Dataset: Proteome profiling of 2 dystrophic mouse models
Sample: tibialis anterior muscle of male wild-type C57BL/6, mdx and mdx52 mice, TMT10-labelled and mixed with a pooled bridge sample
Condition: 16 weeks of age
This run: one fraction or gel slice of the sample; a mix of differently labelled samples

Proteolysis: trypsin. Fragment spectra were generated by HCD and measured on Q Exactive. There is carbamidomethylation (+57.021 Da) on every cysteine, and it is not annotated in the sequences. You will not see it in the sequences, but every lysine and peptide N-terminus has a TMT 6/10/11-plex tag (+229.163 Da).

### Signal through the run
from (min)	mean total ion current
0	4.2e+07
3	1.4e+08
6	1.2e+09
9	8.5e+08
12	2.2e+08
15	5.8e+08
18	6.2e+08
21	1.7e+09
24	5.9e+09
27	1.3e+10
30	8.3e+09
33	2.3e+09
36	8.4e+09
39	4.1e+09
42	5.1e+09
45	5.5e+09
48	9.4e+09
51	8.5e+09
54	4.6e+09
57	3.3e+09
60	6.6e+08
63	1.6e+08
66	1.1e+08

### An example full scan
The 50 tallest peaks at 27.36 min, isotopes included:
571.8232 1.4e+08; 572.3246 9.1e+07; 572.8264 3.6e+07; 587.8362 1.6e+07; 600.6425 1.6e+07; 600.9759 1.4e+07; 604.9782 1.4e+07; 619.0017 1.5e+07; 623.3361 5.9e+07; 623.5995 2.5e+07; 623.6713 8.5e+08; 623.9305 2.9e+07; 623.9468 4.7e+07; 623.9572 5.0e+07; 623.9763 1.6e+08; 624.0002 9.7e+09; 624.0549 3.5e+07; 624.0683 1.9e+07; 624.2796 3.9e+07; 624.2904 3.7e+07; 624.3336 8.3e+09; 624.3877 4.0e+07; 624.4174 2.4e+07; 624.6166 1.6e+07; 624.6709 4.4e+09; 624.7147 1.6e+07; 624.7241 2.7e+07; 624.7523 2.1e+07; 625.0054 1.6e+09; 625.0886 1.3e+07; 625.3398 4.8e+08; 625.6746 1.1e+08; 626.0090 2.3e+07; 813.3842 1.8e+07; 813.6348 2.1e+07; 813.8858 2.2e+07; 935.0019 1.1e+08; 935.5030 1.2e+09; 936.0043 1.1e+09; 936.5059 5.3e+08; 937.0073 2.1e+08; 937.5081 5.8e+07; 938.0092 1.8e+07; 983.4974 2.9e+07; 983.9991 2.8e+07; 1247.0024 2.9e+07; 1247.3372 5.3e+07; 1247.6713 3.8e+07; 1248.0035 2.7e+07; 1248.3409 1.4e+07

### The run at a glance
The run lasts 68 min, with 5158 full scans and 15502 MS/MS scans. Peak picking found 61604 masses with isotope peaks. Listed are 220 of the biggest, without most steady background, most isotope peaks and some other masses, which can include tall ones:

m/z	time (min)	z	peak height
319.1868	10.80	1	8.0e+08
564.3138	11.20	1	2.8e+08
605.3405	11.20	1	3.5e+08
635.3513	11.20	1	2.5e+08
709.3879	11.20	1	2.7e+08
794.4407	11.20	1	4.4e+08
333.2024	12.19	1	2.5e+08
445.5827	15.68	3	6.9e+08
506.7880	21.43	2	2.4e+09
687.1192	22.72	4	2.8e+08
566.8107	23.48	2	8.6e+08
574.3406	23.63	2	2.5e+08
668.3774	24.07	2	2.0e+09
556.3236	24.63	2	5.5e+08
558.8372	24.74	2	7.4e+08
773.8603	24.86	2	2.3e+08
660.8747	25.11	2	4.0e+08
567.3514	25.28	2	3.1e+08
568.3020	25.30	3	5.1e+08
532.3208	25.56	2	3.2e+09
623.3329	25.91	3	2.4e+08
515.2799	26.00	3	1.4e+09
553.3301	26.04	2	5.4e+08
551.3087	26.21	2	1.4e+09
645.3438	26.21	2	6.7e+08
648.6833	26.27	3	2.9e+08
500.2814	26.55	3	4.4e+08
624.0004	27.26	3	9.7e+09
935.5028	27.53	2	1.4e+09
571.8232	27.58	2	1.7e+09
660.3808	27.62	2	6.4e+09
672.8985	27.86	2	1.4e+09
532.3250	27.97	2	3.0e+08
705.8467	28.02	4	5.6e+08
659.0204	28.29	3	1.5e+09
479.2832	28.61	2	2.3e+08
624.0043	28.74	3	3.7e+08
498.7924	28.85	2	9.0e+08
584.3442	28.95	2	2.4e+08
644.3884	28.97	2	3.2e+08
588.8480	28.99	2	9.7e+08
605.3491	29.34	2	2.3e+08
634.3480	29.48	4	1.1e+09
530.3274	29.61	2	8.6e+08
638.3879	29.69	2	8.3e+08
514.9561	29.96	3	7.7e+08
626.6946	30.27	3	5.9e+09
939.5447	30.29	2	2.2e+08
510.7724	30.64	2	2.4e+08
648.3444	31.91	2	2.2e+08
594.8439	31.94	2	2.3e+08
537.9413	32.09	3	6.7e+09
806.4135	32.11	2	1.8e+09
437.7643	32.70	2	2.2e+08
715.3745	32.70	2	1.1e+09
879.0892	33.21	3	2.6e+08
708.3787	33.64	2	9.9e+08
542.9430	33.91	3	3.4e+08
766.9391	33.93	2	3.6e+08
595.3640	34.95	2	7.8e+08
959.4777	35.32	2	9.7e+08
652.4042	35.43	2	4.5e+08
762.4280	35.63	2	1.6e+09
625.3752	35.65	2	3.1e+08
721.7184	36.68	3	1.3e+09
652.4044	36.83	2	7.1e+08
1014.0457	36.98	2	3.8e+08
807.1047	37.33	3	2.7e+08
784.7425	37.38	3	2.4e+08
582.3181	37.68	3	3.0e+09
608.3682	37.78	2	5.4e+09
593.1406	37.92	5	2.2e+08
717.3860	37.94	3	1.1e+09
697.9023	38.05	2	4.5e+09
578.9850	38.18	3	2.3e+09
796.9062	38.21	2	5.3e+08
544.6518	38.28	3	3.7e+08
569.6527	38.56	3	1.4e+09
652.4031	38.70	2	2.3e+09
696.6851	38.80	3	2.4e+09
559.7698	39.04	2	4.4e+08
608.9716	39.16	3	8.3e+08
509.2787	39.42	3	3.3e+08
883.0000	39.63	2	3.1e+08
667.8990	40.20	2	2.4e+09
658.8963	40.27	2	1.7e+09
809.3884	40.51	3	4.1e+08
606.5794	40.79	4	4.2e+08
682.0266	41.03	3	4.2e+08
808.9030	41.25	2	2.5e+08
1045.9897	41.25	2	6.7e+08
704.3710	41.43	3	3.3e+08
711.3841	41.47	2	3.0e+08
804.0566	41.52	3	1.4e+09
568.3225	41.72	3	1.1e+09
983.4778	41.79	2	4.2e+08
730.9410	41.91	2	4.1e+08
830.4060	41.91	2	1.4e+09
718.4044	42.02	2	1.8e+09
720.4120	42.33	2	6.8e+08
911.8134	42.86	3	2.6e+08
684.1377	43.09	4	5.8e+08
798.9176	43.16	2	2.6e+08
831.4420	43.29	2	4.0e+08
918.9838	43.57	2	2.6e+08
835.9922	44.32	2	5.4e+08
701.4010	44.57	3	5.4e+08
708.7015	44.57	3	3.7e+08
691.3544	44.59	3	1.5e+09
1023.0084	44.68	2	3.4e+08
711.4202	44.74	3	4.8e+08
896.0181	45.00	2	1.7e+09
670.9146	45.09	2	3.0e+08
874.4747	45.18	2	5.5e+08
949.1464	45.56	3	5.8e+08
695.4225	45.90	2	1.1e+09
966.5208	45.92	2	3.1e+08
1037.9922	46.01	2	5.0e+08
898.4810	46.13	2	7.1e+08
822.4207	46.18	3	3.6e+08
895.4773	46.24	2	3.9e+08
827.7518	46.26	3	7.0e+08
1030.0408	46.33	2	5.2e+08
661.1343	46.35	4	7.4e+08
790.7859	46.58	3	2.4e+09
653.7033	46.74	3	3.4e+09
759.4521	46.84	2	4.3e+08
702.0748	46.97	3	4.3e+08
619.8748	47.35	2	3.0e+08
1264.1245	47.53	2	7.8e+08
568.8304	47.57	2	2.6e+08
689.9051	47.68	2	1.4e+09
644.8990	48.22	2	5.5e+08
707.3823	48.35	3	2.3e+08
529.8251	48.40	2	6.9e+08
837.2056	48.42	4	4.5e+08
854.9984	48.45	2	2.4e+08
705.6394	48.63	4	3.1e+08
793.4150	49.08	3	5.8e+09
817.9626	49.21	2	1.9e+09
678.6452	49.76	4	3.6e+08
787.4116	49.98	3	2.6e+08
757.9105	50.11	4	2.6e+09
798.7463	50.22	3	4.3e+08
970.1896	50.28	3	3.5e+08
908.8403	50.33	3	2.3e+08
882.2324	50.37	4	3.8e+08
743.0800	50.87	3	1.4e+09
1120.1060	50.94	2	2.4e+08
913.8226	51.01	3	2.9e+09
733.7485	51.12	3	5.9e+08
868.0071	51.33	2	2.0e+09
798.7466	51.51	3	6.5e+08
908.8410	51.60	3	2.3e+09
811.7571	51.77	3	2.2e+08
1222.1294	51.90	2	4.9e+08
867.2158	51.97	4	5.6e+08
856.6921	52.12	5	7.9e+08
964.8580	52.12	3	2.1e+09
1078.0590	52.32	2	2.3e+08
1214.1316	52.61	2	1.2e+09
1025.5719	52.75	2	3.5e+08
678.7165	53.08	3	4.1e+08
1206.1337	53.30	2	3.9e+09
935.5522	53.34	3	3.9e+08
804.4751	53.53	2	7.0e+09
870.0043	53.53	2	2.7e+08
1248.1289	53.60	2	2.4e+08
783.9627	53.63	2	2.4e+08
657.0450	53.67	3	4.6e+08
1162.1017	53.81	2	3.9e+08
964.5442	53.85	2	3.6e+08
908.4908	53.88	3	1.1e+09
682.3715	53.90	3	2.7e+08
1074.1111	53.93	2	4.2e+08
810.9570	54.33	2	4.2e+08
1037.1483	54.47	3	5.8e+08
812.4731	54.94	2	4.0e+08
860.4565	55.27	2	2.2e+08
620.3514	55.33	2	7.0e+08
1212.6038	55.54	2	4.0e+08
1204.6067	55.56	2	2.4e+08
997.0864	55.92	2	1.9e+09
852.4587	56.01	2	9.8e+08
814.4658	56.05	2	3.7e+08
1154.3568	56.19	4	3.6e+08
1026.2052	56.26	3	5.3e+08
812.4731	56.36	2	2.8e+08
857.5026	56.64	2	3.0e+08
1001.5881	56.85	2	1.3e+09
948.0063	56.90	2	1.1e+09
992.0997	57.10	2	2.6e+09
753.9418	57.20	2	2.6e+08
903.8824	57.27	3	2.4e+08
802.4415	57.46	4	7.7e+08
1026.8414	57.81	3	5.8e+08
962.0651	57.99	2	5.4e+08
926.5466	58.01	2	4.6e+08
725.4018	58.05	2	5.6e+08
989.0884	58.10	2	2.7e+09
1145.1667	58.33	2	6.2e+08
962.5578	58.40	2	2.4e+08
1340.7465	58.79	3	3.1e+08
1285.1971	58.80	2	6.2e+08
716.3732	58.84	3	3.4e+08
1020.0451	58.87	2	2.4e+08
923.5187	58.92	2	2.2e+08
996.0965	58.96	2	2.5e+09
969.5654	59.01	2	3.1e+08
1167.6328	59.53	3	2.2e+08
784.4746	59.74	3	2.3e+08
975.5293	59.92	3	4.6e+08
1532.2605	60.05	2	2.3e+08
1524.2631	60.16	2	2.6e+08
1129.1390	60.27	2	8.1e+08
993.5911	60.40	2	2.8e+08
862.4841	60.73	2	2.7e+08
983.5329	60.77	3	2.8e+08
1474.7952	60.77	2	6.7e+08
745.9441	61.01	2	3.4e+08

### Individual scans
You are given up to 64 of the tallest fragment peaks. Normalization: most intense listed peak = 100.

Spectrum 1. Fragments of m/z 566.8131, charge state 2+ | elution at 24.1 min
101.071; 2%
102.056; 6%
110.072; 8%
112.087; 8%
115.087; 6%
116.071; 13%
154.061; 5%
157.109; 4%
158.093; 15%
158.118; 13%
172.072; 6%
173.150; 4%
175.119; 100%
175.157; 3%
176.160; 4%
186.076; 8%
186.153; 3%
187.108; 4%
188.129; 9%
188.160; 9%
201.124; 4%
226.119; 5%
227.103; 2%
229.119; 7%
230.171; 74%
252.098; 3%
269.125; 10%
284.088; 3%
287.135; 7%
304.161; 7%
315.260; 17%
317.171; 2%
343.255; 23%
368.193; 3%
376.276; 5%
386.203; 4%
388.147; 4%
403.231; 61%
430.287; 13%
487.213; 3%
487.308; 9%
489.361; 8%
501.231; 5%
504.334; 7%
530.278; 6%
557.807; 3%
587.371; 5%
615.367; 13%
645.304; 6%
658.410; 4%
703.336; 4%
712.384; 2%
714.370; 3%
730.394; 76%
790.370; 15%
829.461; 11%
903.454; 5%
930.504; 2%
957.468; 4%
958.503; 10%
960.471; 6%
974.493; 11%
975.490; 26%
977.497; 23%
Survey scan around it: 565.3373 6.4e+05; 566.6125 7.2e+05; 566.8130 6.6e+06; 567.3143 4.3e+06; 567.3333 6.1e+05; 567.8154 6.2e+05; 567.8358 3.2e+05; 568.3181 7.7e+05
Putative peptide: LSGQDVER, 99%
Assigned peaks: 101.071 immonium Q; 102.056 immonium E; 112.087 immonium R-NH3; 157.109 y1-H2O; 158.093 y1-NH3; 175.119 y1; 201.124 int(VE-CO); 229.119 int(VE); 230.171 cleaved tag; 287.135 y2-NH3; 304.161 y2; 315.260 a1; 343.255 b1; 386.203 y3-NH3; 388.147 int(SGQD); 403.231 y3; 430.287 b2; 487.308 b3; 501.231 y4-NH3; 557.807 parent-H2O++; 587.371 a4; 615.367 b4; 703.336 y6; 712.384 b5-H2O; 730.394 b5; 790.370 y7; 829.461 b6; 930.504 a7; 958.503 b7

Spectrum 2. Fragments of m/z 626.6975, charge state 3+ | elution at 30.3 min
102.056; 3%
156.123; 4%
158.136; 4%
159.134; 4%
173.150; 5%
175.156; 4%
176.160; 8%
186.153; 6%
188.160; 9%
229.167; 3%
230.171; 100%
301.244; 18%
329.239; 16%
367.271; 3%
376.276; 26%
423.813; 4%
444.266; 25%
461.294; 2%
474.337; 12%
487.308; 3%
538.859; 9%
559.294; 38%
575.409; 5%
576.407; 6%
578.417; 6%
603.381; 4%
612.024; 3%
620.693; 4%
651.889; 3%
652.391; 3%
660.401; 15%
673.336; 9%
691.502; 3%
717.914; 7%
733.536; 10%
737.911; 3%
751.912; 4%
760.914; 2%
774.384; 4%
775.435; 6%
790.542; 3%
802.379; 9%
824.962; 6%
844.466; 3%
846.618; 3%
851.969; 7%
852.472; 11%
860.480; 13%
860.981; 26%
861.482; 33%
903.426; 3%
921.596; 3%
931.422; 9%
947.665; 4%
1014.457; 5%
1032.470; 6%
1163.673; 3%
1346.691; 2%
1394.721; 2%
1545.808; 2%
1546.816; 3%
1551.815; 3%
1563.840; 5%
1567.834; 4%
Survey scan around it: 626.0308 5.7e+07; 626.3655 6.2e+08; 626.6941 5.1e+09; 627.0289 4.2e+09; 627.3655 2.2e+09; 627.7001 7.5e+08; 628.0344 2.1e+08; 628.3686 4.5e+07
Putative peptide: VDDNEETIKK, 99%
Assigned peaks: 102.056 immonium E; 230.171 cleaved tag; 301.244 a1; 329.239 b1; 367.271 y2++; 376.276 y1; 423.813 y3++; 444.266 b2; 474.337 y4++; 538.859 y5++; 559.294 b3; 603.381 y6++; 620.693 parent-H2O+++; 651.889 y7-NH3++; 652.391 y7-NH3++ 13C; 660.401 y7++; 673.336 b4; 717.914 y8++; 733.536 y2; 751.912 b9++; 774.384 a5; 775.435 y9++; 802.379 b5; 846.618 y3; 903.426 a6; 931.422 b6; 947.665 y4; 1014.457 b7-H2O; 1032.470 b7

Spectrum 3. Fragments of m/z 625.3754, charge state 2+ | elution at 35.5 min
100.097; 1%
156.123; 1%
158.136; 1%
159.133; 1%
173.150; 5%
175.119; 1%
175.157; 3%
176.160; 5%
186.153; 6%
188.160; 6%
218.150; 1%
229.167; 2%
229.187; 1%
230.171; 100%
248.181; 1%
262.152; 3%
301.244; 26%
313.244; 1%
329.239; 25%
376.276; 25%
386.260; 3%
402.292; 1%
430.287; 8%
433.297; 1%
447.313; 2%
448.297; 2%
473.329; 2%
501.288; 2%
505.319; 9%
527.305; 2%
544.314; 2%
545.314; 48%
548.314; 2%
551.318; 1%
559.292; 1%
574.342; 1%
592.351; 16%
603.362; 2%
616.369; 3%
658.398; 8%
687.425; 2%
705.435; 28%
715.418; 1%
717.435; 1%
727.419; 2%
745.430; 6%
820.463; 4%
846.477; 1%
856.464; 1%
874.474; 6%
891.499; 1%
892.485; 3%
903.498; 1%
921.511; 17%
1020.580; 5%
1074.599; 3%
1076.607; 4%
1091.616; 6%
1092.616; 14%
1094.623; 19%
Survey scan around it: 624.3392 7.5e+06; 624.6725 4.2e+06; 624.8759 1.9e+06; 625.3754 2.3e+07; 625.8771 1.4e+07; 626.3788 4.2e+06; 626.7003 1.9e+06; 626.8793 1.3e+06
Putative peptide: VTDLSEK, 99%
Assigned peaks: 230.171 cleaved tag; 301.244 a1; 329.239 b1; 376.276 y1; 402.292 a2; 430.287 b2; 505.319 y2; 527.305 b3-H2O; 545.314 b3; 574.342 y3-H2O; 592.351 y3; 616.369 parent-H2O++; 658.398 b4; 687.425 y4-H2O; 705.435 y4; 717.435 a5; 727.419 b5-H2O; 745.430 b5; 820.463 y5; 846.477 a6; 856.464 b6-H2O; 874.474 b6; 903.498 y6-H2O; 921.511 y6

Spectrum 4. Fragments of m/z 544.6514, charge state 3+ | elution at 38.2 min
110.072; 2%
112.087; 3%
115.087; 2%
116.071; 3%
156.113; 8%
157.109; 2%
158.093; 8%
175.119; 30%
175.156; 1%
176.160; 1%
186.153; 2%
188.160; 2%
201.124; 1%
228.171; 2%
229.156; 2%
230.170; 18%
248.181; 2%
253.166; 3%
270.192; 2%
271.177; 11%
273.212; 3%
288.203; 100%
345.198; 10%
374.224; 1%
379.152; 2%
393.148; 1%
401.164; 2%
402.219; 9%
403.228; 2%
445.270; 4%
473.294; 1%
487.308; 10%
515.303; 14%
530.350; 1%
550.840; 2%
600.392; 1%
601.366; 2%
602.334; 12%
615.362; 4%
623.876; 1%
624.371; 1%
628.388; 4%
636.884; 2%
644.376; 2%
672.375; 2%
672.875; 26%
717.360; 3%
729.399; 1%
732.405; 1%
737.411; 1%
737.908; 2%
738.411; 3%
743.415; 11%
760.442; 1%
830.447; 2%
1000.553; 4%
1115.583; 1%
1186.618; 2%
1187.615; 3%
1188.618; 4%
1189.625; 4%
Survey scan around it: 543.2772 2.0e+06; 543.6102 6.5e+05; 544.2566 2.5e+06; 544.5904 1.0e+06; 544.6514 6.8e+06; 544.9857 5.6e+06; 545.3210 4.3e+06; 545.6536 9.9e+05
Putative peptide: DGIIDKEDLR, 99%
Assigned peaks: 112.087 immonium R-NH3; 157.109 y1-H2O; 158.093 y1-NH3; 175.119 y1; 230.170 cleaved tag; 270.192 y2-H2O; 271.177 y2-NH3; 288.203 y2; 345.198 b1; 374.224 a2; 402.219 b2; 403.228 y3; 445.270 y5++; 473.294 int(DK); 487.308 a3; 515.303 b3; 550.840 b6++; 600.392 a4; 602.334 int(DKE); 615.362 b7++; 628.388 b4; 644.376 y9++; 672.875 b8++; 717.360 int(DKED); 743.415 b5

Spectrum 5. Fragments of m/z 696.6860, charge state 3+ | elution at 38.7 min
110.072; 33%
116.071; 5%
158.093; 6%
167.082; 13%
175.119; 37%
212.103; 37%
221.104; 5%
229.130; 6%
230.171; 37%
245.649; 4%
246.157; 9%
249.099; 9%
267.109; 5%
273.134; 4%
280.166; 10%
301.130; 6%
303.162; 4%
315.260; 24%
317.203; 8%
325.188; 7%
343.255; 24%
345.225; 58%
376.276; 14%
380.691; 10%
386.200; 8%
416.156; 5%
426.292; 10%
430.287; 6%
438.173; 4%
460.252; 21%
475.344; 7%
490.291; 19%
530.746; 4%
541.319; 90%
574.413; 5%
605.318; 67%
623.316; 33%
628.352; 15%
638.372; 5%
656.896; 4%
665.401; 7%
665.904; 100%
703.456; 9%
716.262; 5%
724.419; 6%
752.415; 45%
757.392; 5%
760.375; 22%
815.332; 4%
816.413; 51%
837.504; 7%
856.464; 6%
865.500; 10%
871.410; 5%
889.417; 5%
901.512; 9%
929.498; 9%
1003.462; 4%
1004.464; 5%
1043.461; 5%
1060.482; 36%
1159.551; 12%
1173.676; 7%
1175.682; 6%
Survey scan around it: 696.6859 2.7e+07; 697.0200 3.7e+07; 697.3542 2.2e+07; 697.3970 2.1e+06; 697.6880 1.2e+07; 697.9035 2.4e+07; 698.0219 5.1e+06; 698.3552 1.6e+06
Putative peptide: IM(+15.99)DPNIVGNEHYDVAR, 99%
Assigned peaks: 110.072 immonium H; 158.093 y1-NH3; 175.119 y1; 212.103 int(PN); 229.130 y2-NH3; 230.171 cleaved tag; 246.157 y2; 249.099 int(EH-H2O); 267.109 int(EH); 273.134 int(HY-CO); 301.130 int(HY); 315.260 a1; 325.188 int(PNI); 343.255 b1; 345.225 y3; 380.691 y6++; 416.156 int(HYD); 426.292 b2-CH4SO; 438.173 int(GNEH); 460.252 y4; 490.291 b2; 530.746 y9++; 541.319 b3-CH4SO; 605.318 b3; 623.316 y5; 638.372 b4-CH4SO; 752.415 b5-CH4SO; 760.375 y6; 816.413 b5; 865.500 b6-CH4SO; 871.410 y7-H2O; 889.417 y7; 929.498 b6; 1003.462 y8; 1004.464 y8 13C; 1043.461 y9-NH3; 1060.482 y9; 1159.551 y10

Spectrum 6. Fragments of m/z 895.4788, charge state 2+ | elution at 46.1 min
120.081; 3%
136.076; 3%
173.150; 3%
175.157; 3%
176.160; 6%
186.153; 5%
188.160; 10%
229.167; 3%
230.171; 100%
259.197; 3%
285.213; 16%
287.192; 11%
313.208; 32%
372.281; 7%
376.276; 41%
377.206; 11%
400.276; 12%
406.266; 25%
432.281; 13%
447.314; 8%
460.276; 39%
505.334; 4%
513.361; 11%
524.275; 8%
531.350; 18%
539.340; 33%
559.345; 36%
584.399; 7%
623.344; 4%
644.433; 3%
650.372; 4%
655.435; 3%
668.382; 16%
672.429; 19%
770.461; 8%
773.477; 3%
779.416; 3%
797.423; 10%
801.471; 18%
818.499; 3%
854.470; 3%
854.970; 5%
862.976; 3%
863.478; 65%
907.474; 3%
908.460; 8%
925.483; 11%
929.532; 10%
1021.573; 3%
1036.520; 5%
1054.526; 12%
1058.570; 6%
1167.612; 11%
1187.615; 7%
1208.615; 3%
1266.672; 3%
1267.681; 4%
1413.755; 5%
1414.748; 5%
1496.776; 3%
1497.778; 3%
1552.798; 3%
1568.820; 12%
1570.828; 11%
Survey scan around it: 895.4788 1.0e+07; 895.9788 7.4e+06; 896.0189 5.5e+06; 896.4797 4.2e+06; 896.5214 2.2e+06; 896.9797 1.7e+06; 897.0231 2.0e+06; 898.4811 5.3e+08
Putative peptide: M(+15.99)FVLEQEEYK, 99%
Assigned peaks: 120.081 immonium F; 136.076 immonium Y; 230.171 cleaved tag; 376.276 y1; 377.206 b1; 460.276 b2-CH4SO; 524.275 b2; 539.340 y2; 559.345 b3-CH4SO; 623.344 b3; 650.372 y3-H2O; 668.382 y3; 672.429 b4-CH4SO; 779.416 y4-H2O; 797.423 y4; 801.471 b5-CH4SO; 863.478 parent-CH4SO++; 907.474 y5-H2O; 908.460 y5-NH3; 925.483 y5; 929.532 b6-CH4SO; 1036.520 y6-H2O; 1054.526 y6; 1058.570 b7-CH4SO; 1167.612 y7; 1187.615 b8-CH4SO; 1266.672 y8; 1267.681 y8 13C; 1413.755 y9; 1414.748 y9 13C

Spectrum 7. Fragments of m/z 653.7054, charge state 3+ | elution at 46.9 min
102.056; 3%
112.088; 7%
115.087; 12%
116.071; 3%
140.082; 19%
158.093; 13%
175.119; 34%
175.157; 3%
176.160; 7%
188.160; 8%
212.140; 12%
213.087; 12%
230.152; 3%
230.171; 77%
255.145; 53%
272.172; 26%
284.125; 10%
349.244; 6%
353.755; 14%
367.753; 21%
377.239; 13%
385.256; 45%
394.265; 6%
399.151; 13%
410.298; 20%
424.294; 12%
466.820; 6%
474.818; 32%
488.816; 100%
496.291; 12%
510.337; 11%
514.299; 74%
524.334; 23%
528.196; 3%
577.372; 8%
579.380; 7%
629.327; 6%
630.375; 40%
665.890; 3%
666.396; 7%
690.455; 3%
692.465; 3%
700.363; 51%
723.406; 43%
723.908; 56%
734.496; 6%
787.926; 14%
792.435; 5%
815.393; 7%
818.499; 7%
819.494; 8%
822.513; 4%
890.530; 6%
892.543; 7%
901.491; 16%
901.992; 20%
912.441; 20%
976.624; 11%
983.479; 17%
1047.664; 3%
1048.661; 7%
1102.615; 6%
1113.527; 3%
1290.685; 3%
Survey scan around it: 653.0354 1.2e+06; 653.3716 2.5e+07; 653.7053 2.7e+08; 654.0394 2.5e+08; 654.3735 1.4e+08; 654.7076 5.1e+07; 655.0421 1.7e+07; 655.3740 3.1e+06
Putative peptide: FKLEAPDADELPR, 99%
Assigned peaks: 102.056 immonium E; 112.088 immonium R-NH3; 158.093 y1-NH3; 175.119 y1; 213.087 int(PD); 230.171 cleaved tag; 255.145 y2-NH3; 272.172 y2; 284.125 int(APD); 349.244 a1; 367.753 b2++; 377.239 b1; 385.256 y3; 399.151 int(PDAD); 424.294 b3++; 488.816 b4++; 496.291 y4-H2O; 514.299 y4; 524.334 b5++; 528.196 int(PDADE); 629.327 y5; 630.375 b7++; 665.890 b8++; 700.363 y6; 723.406 b9++; 723.908 b9++ 13C; 734.496 b2; 787.926 b10++; 815.393 y7; 912.441 y8; 976.624 b4; 983.479 y9; 1047.664 b5

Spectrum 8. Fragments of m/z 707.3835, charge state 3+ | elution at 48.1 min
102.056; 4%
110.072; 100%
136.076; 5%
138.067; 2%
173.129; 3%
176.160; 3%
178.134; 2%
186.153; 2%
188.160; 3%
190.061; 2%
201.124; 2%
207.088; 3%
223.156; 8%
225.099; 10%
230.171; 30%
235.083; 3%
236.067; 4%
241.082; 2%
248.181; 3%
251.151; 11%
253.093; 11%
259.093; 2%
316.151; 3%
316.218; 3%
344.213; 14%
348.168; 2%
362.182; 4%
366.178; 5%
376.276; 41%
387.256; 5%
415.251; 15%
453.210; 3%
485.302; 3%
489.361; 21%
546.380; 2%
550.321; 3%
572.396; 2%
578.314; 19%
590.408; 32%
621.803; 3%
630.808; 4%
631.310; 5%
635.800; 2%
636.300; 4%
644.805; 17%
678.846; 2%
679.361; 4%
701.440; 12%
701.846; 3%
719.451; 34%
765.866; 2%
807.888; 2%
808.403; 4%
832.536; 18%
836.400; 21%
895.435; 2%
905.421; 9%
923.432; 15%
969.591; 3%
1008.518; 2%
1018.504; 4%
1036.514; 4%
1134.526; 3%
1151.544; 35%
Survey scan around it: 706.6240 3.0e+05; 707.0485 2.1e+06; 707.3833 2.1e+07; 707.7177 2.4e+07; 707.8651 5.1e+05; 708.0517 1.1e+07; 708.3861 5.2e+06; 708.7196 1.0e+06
Putative peptide: NAYEESLDHLETLK, 99%
Assigned peaks: 102.056 immonium E; 110.072 immonium H; 136.076 immonium Y; 173.129 int(SL-CO); 201.124 int(SL); 223.156 int(HL-CO); 225.099 int(DH-CO); 230.171 cleaved tag; 241.082 int(EE-H2O); 251.151 int(HL); 253.093 int(DH); 259.093 int(EE); 316.151 int(SLD); 316.218 a1; 344.213 b1; 366.178 int(LDH); 376.276 y1; 387.256 a2; 415.251 b2; 453.210 int(SLDH); 485.302 y6++; 489.361 y2; 550.321 a3; 572.396 y3-H2O; 578.314 b3; 590.408 y3; 635.800 b9-H2O++; 644.805 b9++; 701.440 y4-H2O; 719.451 y4; 765.866 b11++; 808.403 a5; 832.536 y5; 836.400 b5; 895.435 a6; 905.421 b6-H2O; 923.432 b6; 969.591 y6; 1008.518 a7; 1018.504 b7-H2O; 1036.514 b7; 1134.526 b8-NH3; 1151.544 b8

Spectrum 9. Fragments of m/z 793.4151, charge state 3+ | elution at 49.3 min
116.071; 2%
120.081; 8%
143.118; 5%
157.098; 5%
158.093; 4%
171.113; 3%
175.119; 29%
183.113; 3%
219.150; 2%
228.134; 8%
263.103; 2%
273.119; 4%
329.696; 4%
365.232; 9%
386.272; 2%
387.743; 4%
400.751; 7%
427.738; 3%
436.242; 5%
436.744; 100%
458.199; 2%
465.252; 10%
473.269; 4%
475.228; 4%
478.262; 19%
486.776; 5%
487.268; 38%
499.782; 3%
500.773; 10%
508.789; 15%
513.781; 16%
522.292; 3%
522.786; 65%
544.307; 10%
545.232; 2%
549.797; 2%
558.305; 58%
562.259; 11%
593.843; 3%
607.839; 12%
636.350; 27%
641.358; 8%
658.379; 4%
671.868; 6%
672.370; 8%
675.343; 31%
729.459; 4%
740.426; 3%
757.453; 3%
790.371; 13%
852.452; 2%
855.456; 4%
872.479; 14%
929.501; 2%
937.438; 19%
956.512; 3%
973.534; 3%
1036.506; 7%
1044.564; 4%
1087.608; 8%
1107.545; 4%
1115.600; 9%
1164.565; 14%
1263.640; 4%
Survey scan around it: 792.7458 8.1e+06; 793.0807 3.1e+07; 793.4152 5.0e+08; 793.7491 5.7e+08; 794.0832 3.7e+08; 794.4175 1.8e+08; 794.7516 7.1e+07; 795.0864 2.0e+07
Putative peptide: RGTGGVDTAAVGAVFDISNADR, 99%
Assigned peaks: 120.081 immonium F; 143.118 int(AV-CO); 157.098 int(GV); 158.093 y1-NH3; 171.113 int(AV); 175.119 y1; 228.134 int(AVG); 263.103 int(FD); 273.119 y2-NH3; 329.696 b5++; 386.272 b1; 427.738 b7-H2O++; 436.744 b7++; 458.199 y4-NH3; 475.228 y4; 478.262 b8-H2O++; 487.268 b8++; 513.781 b9-H2O++; 522.786 b9++; 545.232 y5-NH3; 549.797 b10-NH3++; 558.305 b10++; 562.259 y5; 607.839 b11++; 636.350 b12++; 641.358 b5-NH3; 658.379 b5; 671.868 b13++; 672.370 b13++ 13C; 675.343 y6; 729.459 a6; 740.426 b6-NH3; 757.453 b6; 790.371 y7; 852.452 b16++; 855.456 b7-NH3; 872.479 b7; 937.438 y8; 973.534 b8; 1036.506 y9; 1044.564 b9; 1087.608 a10; 1107.545 y10; 1115.600 b10; 1164.565 y11; 1263.640 y12

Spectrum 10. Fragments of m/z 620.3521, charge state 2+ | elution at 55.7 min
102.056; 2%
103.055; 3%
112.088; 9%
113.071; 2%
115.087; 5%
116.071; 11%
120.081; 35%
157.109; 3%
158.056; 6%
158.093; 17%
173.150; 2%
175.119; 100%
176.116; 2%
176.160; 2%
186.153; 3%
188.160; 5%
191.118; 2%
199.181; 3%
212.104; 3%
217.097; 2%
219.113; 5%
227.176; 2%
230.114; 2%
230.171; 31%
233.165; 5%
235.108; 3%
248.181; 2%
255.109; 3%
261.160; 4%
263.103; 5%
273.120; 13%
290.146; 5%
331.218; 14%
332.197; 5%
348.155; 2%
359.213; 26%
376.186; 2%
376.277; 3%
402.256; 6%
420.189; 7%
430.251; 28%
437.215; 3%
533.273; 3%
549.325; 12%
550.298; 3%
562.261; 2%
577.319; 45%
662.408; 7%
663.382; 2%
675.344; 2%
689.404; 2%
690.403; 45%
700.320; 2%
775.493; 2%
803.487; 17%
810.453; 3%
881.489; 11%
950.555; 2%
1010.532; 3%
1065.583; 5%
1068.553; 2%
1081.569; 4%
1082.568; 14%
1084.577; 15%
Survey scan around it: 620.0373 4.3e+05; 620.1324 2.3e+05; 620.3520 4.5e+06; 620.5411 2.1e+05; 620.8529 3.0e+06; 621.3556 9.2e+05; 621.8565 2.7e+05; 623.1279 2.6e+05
Putative peptide: EAFLLFDR, 99%
Assigned peaks: 102.056 immonium E; 112.088 immonium R-NH3; 120.081 immonium F; 157.109 y1-H2O; 158.093 y1-NH3; 175.119 y1; 191.118 int(AF-CO); 199.181 int(LL-CO); 219.113 int(AF); 227.176 int(LL); 230.171 cleaved tag; 233.165 int(FL-CO); 235.108 int(FD-CO); 261.160 int(FL); 263.103 int(FD); 273.120 y2-NH3; 290.146 y2; 331.218 a1; 332.197 y5++; 359.213 b1; 376.186 int(LFD); 402.256 a2; 420.189 y3-NH3; 430.251 b2; 437.215 y3; 533.273 y4-NH3; 549.325 a3; 550.298 y4; 577.319 b3; 662.408 a4; 663.382 y5; 690.403 b4; 775.493 a5; 803.487 b5; 810.453 y6; 881.489 y7; 950.555 b6; 1065.583 b7

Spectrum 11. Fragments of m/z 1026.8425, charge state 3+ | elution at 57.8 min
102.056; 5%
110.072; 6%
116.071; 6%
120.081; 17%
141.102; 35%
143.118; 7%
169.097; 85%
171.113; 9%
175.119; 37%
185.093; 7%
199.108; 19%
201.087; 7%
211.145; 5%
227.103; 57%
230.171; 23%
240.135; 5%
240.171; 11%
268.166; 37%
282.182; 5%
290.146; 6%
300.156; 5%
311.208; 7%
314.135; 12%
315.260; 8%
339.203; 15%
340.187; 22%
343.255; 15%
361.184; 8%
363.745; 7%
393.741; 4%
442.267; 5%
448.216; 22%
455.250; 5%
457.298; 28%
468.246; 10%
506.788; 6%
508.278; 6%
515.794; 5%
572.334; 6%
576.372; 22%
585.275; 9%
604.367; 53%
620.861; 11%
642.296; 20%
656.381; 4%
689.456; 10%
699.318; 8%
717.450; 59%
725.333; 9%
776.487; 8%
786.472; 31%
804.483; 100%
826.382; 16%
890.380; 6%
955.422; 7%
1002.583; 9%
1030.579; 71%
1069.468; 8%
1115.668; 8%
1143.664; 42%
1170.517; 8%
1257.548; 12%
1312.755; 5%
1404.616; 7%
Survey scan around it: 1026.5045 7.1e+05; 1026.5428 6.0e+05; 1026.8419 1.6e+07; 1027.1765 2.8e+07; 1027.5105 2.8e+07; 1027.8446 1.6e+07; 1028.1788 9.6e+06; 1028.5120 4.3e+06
Putative peptide: LNFLSPELPAVAEFSTNETM(+15.99)GHSADR, 99%
Assigned peaks: 102.056 immonium E; 110.072 immonium H; 120.081 immonium F; 141.102 int(PA-CO); 143.118 int(AV-CO); 169.097 int(PA); 171.113 int(AV); 175.119 y1; 185.093 int(SP); 199.108 int(PE-CO); 201.087 int(AE); 211.145 int(LP); 227.103 int(PE); 230.171 cleaved tag; 268.166 int(PAV); 282.182 int(LPA); 290.146 y2; 300.156 int(VAE); 314.135 int(SPE); 315.260 a1; 339.203 int(PAVA); 340.187 int(PEL); 343.255 b1; 361.184 y3; 448.216 y4; 457.298 b2; 468.246 int(PAVAE); 508.278 int(PELPA); 576.372 a3; 585.275 y5; 604.367 b3; 642.296 y6; 689.456 a4; 717.450 b4; 725.333 y7-CH4SO; 776.487 a5; 786.472 b5-H2O; 804.483 b5; 826.382 y8-CH4SO; 890.380 y8; 955.422 y9-CH4SO; 1002.583 a7; 1030.579 b7; 1069.468 y10-CH4SO; 1115.668 a8; 1143.664 b8; 1170.517 y11-CH4SO; 1257.548 y12-CH4SO; 1404.616 y13-CH4SO

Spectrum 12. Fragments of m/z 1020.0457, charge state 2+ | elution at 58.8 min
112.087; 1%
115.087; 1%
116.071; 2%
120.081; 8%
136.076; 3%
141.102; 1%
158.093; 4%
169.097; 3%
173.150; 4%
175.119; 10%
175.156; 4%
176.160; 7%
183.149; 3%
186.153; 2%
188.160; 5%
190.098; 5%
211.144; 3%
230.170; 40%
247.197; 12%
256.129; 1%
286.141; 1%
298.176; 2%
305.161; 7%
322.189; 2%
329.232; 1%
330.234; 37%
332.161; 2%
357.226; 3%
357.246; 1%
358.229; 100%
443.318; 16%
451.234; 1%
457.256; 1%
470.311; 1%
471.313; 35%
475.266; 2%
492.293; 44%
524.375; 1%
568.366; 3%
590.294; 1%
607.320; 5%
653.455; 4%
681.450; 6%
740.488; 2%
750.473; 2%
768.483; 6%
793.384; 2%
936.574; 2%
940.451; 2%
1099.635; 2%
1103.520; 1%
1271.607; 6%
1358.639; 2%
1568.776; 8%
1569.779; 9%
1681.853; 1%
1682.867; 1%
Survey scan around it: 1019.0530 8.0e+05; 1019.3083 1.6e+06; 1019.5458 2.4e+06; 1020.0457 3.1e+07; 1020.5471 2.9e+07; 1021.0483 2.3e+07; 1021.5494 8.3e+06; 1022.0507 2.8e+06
Putative peptide: QLPLSPAYFGEDGIFR, 99%
Assigned peaks: 112.087 immonium R-NH3; 120.081 immonium F; 136.076 immonium Y; 141.102 int(PA-CO); 158.093 y1-NH3; 169.097 int(PA); 175.119 y1; 183.149 int(LP-CO); 211.144 int(LP); 230.170 cleaved tag; 256.129 int(SPA); 286.141 int(DGI); 298.176 int(PLS); 305.161 y2-NH3; 322.189 y2; 330.234 a1; 332.161 int(PAY); 358.229 b1; 443.318 a2; 471.313 b2; 475.266 y4-NH3; 492.293 y4; 568.366 b3; 590.294 y5-NH3; 607.320 y5; 653.455 a4; 681.450 b4; 740.488 a5; 750.473 b5-H2O; 768.483 b5; 793.384 y7; 936.574 b7; 940.451 y8; 1099.635 b8; 1103.520 y9; 1271.607 y11; 1358.639 y12; 1568.776 y14; 1569.779 y14 13C; 1681.853 y15; 1682.867 y15 13C

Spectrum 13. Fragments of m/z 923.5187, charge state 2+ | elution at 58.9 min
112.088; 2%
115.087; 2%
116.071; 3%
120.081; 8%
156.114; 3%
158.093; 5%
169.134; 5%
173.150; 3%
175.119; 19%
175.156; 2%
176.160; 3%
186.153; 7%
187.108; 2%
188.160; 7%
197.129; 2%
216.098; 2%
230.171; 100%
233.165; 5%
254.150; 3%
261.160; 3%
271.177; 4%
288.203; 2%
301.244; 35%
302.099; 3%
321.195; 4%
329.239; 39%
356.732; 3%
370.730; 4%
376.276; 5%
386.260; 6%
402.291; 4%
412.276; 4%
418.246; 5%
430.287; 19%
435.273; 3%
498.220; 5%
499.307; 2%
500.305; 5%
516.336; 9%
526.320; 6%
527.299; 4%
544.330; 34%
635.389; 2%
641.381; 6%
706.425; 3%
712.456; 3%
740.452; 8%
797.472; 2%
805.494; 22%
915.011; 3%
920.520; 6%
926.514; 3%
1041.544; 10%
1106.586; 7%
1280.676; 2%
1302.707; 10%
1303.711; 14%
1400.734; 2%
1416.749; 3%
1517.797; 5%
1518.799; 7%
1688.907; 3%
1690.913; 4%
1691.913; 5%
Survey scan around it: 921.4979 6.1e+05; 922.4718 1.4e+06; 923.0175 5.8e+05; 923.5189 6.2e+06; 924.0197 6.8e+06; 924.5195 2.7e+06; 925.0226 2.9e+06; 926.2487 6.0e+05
Putative peptide: VTNPVGEDVASIFLR, 99%
Assigned peaks: 112.088 immonium R-NH3; 120.081 immonium F; 158.093 y1-NH3; 169.134 int(PV-CO); 175.119 y1; 197.129 int(PV); 216.098 int(TN); 230.171 cleaved tag; 233.165 int(IF-CO); 254.150 int(PVG); 261.160 int(IF); 271.177 y2-NH3; 288.203 y2; 301.244 a1; 302.099 int(GED); 329.239 b1; 402.291 a2; 412.276 b2-H2O; 418.246 y3-NH3; 430.287 b2; 435.273 y3; 498.220 int(PVGED); 516.336 a3; 526.320 b3-H2O; 527.299 b3-NH3; 544.330 b3; 635.389 y5; 641.381 b4; 706.425 y6; 712.456 a5; 740.452 b5; 797.472 b6; 805.494 y7; 915.011 parent-NH3++; 920.520 y8; 926.514 b7; 1041.544 b8; 1106.586 y10; 1280.676 b11-H2O; 1302.707 y12; 1303.711 y12 13C; 1416.749 y13; 1517.797 y14; 1518.799 y14 13C

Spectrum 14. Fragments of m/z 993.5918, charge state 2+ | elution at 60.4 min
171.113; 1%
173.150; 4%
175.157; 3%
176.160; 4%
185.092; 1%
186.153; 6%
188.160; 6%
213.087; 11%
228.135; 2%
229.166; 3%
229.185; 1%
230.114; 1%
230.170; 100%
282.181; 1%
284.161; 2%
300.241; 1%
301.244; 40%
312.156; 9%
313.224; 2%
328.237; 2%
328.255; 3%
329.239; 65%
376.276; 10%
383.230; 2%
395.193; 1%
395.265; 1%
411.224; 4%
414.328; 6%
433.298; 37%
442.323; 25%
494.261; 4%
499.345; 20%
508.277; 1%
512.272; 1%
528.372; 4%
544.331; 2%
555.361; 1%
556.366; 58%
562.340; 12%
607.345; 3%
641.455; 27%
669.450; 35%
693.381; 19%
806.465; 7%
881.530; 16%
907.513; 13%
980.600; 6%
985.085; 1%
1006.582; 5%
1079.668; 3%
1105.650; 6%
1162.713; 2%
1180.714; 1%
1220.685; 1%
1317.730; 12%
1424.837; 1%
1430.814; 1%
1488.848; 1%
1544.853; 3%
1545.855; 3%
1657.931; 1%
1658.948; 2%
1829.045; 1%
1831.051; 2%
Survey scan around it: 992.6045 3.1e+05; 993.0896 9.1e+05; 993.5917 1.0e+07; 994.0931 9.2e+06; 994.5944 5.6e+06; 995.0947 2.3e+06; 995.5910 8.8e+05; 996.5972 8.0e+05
Putative peptide: VIGGLPDVVTIMEGK, 99%
Assigned peaks: 171.113 int(IG); 185.092 int(PD-CO); 213.087 int(PD); 228.135 int(IGG); 230.170 cleaved tag; 301.244 a1; 312.156 int(PDV); 329.239 b1; 376.276 y1; 411.224 int(PDVV); 414.328 a2; 433.298 y2; 442.323 b2; 499.345 b3; 512.272 int(PDVVT); 528.372 a4; 544.331 y3-H2O; 556.366 b4; 562.340 y3; 641.455 a5; 669.450 b5; 693.381 y4; 806.465 y5; 881.530 b7; 907.513 y6; 980.600 b8; 985.085 parent-NH3++; 1006.582 y7; 1079.668 b9; 1105.650 y8; 1162.713 b10-H2O; 1180.714 b10; 1220.685 y9; 1317.730 y10; 1424.837 b12; 1430.814 y11; 1544.853 y13; 1545.855 y13 13C; 1657.931 y14; 1658.948 y14 13C

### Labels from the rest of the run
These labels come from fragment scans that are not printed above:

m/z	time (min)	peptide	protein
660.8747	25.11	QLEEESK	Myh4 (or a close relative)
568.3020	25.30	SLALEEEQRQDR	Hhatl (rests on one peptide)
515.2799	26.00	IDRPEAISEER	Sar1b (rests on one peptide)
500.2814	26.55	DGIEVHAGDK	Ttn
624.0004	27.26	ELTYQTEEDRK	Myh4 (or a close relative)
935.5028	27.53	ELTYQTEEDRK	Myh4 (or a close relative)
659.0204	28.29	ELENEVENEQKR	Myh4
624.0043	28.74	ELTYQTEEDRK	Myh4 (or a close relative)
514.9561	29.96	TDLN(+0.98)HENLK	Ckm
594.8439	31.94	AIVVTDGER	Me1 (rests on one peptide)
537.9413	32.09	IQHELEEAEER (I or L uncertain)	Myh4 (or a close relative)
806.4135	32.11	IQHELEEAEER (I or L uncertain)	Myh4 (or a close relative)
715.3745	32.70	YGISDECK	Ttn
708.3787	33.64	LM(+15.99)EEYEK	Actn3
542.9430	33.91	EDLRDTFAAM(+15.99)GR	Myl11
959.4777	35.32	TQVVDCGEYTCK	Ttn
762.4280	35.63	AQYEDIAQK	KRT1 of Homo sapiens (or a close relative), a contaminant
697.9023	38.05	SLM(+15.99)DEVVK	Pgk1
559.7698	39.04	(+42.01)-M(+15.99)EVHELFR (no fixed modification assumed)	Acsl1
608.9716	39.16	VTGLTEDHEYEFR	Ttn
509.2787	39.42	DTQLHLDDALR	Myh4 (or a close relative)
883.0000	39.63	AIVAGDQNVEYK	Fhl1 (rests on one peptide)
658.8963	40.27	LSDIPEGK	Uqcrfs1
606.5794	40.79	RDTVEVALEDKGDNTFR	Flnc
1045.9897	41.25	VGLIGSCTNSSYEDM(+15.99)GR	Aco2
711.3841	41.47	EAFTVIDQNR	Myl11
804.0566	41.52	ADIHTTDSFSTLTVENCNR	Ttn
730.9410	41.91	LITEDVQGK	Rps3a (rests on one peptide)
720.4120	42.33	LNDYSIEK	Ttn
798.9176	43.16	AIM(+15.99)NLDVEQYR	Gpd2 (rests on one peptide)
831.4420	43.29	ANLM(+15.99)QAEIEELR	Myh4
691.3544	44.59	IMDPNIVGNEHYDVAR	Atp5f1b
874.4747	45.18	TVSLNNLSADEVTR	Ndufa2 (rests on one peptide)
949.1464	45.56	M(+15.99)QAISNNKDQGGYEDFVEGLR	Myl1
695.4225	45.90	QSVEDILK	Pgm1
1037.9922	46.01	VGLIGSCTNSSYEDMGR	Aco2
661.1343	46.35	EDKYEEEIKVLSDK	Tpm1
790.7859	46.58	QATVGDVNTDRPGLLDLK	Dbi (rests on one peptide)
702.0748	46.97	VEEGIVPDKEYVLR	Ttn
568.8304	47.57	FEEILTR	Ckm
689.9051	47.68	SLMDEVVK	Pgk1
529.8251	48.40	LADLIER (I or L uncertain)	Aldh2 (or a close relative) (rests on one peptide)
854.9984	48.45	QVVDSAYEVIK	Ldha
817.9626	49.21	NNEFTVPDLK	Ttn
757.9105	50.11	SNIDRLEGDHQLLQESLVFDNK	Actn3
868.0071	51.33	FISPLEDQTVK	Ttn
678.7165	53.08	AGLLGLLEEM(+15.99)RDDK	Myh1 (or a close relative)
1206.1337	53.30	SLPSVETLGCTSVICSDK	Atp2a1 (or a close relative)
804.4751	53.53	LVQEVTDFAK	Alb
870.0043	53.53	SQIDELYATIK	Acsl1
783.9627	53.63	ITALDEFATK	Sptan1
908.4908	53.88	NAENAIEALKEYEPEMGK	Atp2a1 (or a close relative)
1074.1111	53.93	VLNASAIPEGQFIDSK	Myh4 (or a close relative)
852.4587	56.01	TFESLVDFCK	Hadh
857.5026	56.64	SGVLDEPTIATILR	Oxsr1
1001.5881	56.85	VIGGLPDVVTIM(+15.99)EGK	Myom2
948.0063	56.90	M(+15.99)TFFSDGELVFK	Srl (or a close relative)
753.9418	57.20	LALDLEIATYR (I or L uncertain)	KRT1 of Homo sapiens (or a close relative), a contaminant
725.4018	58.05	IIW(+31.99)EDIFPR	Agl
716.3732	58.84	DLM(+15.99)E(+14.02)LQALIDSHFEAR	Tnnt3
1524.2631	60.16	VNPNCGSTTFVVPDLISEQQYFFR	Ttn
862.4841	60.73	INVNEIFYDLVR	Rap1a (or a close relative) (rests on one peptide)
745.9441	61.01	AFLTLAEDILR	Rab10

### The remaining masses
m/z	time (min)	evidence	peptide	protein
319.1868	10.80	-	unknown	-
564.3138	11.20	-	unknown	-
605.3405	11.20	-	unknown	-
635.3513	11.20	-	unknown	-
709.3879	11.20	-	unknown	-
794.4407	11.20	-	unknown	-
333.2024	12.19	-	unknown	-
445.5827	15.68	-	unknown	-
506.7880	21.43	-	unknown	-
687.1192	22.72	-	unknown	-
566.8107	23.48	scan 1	LSGQDVER	Ogdh
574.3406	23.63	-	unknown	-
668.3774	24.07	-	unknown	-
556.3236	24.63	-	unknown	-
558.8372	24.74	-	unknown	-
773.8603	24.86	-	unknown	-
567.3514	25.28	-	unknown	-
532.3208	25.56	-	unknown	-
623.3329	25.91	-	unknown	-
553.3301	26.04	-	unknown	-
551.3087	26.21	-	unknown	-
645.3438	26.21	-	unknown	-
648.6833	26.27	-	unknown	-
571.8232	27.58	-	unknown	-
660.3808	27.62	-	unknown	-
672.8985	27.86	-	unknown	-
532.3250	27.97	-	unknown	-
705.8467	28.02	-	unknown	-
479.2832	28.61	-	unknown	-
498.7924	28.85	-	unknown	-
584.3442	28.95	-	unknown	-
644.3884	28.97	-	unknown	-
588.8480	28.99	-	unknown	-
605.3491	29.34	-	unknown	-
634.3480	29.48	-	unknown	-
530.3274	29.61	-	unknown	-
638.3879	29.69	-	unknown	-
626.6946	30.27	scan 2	VDDNEETIKK	Ak1
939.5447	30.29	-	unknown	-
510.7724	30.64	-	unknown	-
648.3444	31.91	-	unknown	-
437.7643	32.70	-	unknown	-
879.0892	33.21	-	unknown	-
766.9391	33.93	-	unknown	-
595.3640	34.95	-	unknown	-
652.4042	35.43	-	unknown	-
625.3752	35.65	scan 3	VTDLSEK	Ttn
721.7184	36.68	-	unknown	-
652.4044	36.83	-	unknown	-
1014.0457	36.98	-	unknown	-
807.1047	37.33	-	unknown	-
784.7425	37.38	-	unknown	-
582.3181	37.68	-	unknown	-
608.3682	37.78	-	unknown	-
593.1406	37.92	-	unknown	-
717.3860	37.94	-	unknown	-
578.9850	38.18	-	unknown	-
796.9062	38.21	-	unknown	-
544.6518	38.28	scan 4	DGIIDKEDLR	Myl11
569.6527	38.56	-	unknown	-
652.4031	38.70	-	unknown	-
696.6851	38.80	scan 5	IM(+15.99)DPNIVGNEHYDVAR	Atp5f1b
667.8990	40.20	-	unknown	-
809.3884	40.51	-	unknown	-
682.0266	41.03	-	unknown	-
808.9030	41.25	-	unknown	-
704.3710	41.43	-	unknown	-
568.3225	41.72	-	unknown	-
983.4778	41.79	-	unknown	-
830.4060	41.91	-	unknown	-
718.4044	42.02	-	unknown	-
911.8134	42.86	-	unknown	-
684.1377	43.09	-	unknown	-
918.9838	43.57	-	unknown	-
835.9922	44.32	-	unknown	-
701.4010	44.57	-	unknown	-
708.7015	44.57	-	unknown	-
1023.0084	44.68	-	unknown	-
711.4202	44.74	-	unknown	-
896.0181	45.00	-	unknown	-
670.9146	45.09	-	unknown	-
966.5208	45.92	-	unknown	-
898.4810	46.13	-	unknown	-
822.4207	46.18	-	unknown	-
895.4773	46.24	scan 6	M(+15.99)FVLEQEEYK	Myh4 (or a close relative)
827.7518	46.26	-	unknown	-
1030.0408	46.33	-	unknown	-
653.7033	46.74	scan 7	FKLEAPDADELPR	Aco2
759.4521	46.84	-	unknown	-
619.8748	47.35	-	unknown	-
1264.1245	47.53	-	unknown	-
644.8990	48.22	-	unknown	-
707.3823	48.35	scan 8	NAYEESLDHLETLK	Myh1
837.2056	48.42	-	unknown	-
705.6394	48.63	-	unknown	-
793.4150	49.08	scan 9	RGTGGVDTAAVGAVFDISNADR	Ckm
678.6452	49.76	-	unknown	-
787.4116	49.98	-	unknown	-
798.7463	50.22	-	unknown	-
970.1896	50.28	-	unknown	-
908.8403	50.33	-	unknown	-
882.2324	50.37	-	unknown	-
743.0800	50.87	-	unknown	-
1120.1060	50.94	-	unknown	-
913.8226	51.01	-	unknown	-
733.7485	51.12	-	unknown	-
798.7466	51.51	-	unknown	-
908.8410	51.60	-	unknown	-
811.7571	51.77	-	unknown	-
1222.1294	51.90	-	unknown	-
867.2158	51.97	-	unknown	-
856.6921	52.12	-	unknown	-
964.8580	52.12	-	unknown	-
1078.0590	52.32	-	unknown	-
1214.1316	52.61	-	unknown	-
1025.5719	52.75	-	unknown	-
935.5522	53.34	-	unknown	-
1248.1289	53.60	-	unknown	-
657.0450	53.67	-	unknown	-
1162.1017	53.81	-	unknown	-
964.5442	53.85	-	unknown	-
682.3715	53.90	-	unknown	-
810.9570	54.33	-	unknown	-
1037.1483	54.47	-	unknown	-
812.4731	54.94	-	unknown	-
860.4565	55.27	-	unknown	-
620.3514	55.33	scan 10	EAFLLFDR	Myl1 (or a close relative)
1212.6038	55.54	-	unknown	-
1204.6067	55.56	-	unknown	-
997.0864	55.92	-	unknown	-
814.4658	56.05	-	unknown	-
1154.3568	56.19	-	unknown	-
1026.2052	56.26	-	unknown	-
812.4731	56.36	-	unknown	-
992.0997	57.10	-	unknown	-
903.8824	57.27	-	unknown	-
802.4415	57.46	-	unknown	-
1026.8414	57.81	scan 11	LNFLSPELPAVAEFSTNETM(+15.99)GHSADR	Hadhb
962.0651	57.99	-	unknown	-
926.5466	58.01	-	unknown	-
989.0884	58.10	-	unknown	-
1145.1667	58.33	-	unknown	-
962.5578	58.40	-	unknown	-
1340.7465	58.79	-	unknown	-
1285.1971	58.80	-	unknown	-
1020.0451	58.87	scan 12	QLPLSPAYFGEDGIFR	Pbxip1
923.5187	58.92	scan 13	VTNPVGEDVASIFLR	Mybpc2
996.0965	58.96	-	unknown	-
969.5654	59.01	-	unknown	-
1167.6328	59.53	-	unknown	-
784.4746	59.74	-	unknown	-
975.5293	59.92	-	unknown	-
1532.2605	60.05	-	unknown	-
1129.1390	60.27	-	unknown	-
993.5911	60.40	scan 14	VIGGLPDVVTIMEGK	Myom2
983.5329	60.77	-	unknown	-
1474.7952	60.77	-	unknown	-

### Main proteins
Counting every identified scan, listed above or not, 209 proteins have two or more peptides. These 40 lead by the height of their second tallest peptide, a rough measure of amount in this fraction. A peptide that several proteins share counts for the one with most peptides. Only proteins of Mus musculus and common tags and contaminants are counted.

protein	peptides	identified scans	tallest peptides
Myosin-4 (Myh4, Q5SX39)	85	238	9.7e+09 6.7e+09 4.0e+09
Titin (Ttn, A2ASS6)	210	273	2.0e+09 1.9e+09 1.4e+09
Sarcoplasmic/endoplasmic reticulum calcium ATPase 1 (Atp2a1, Q8R429)	19	34	3.9e+09 1.1e+09 2.1e+08
Alpha-actinin-3 (Actn3, O88990)	18	27	2.6e+09 9.9e+08 3.9e+07
Myosin-1 (Myh1, Q5SX40)	27	65	5.2e+09 8.3e+08 4.1e+08
Creatine kinase M-type (Ckm, P07310)	11	30	5.8e+09 7.7e+08 2.6e+08
Myosin light chain 1/3, skeletal muscle isoform (Myl1, P05977)	7	14	7.9e+08 7.0e+08 5.8e+08
Aconitate hydratase, mitochondrial (Aco2, Q99KI0)	9	18	3.4e+09 6.7e+08 1.8e+08
Myosin regulatory light chain 11 (Myl11, P97457)	14	32	3.7e+08 3.4e+08 3.0e+08
Long-chain-fatty-acid--CoA ligase 1 (Acsl1, P41216)	5	7	4.4e+08 2.7e+08 5.3e+06
Keratin, type II cytoskeletal 1 (KRT1, P04264, Homo sapiens), a common contaminant	5	6	1.6e+09 2.6e+08 2.0e+07
Actin, alpha skeletal muscle (Acta1, P68134)	12	18	3.4e+08 2.3e+08 1.7e+08
Tropomyosin alpha-1 chain (Tpm1, P58771)	22	37	7.4e+08 2.1e+08 1.3e+08
Ryanodine receptor 1 (Ryr1, E9PZQ0)	12	13	2.4e+08 1.8e+08 5.2e+07
Nebulin (Neb, A0A571BF58)	60	76	1.2e+09 1.2e+08 8.5e+07
Phosphorylase b kinase regulatory subunit beta (Phkb, Q7TSH2)	6	7	1.7e+08 1.1e+08 6.8e+07
L-lactate dehydrogenase A chain (Ldha, P06151)	4	7	2.4e+08 1.0e+08 7.8e+07
Filamin-C (Flnc, Q8VHX6)	10	13	4.2e+08 8.7e+07 7.9e+06
2-oxoglutarate dehydrogenase complex component E1 (Ogdh, Q60597)	5	8	8.6e+08 8.6e+07 1.2e+07
Glyceraldehyde-3-phosphate dehydrogenase (Gapdh, P16858)	5	7	1.1e+08 8.5e+07 2.2e+07
Troponin T, fast skeletal muscle (Tnnt3, Q9QZ47)	8	14	3.4e+08 7.9e+07 5.8e+07
ATP synthase F(1) complex catalytic subunit beta, mitochondrial (Atp5f1b, P56480)	8	27	2.4e+09 7.7e+07 3.6e+07
Glycogen phosphorylase, muscle form (Pygm, Q9WUB3)	15	23	1.7e+08 6.6e+07 5.5e+07
Parvalbumin alpha (Pvalb, P32848)	4	8	1.2e+08 6.0e+07 2.3e+07
Pyruvate dehydrogenase E1 component subunit alpha, somatic form, mitochondrial (Pdha1, P35486)	4	4	1.2e+08 6.0e+07 7.2e+06
Pre-B-cell leukemia transcription factor-interacting protein 1 (Pbxip1, Q3TVI8)	2	2	2.4e+08 6.0e+07
Troponin I, fast skeletal muscle (Tnni2, P13412)	4	6	1.1e+08 5.9e+07 4.5e+06
Plectin (Plec, Q9QXS1)	22	24	1.0e+08 5.4e+07 3.4e+07
Tropomyosin beta chain (Tpm2, P58774)	11	13	1.6e+08 4.4e+07 3.4e+07
Myomesin 2 (Myom2, Q14BI5)	16	28	1.3e+09 4.3e+07 3.0e+07
Pyruvate kinase PKM (Pkm, P52480)	6	13	6.4e+09 4.3e+07 2.9e+07
Mitochondrial potassium channel ATP-binding subunit (Abcb8, Q9CXJ4)	2	2	5.6e+07 4.3e+07
Myosin-3 (Myh3, P13541)	3	8	1.4e+08 4.2e+07 1.7e+07
Polyadenylate-binding protein (Pabpc4, Q6PHQ9)	2	3	5.9e+07 4.2e+07
Beta-enolase (Eno3, P21550)	8	9	7.4e+07 4.1e+07 3.0e+07
Very long-chain specific acyl-CoA dehydrogenase, mitochondrial (Acadvl, P50544)	4	6	8.1e+07 4.0e+07 2.1e+07
Coatomer subunit alpha (Copa, Q8CIE6)	2	2	5.3e+07 4.0e+07
Myosin-binding protein C, fast-type (Mybpc2, Q5XKE0)	18	20	2.2e+08 3.8e+07 1.9e+07
Succinyl-CoA:3-ketoacid coenzyme A transferase 1, mitochondrial (Oxct1, Q9D0K2)	3	3	4.4e+07 3.8e+07 1.9e+06
Ras-related protein Rab-10 (Rab10, P61027)	3	6	3.4e+08 3.7e+07 1.1e+07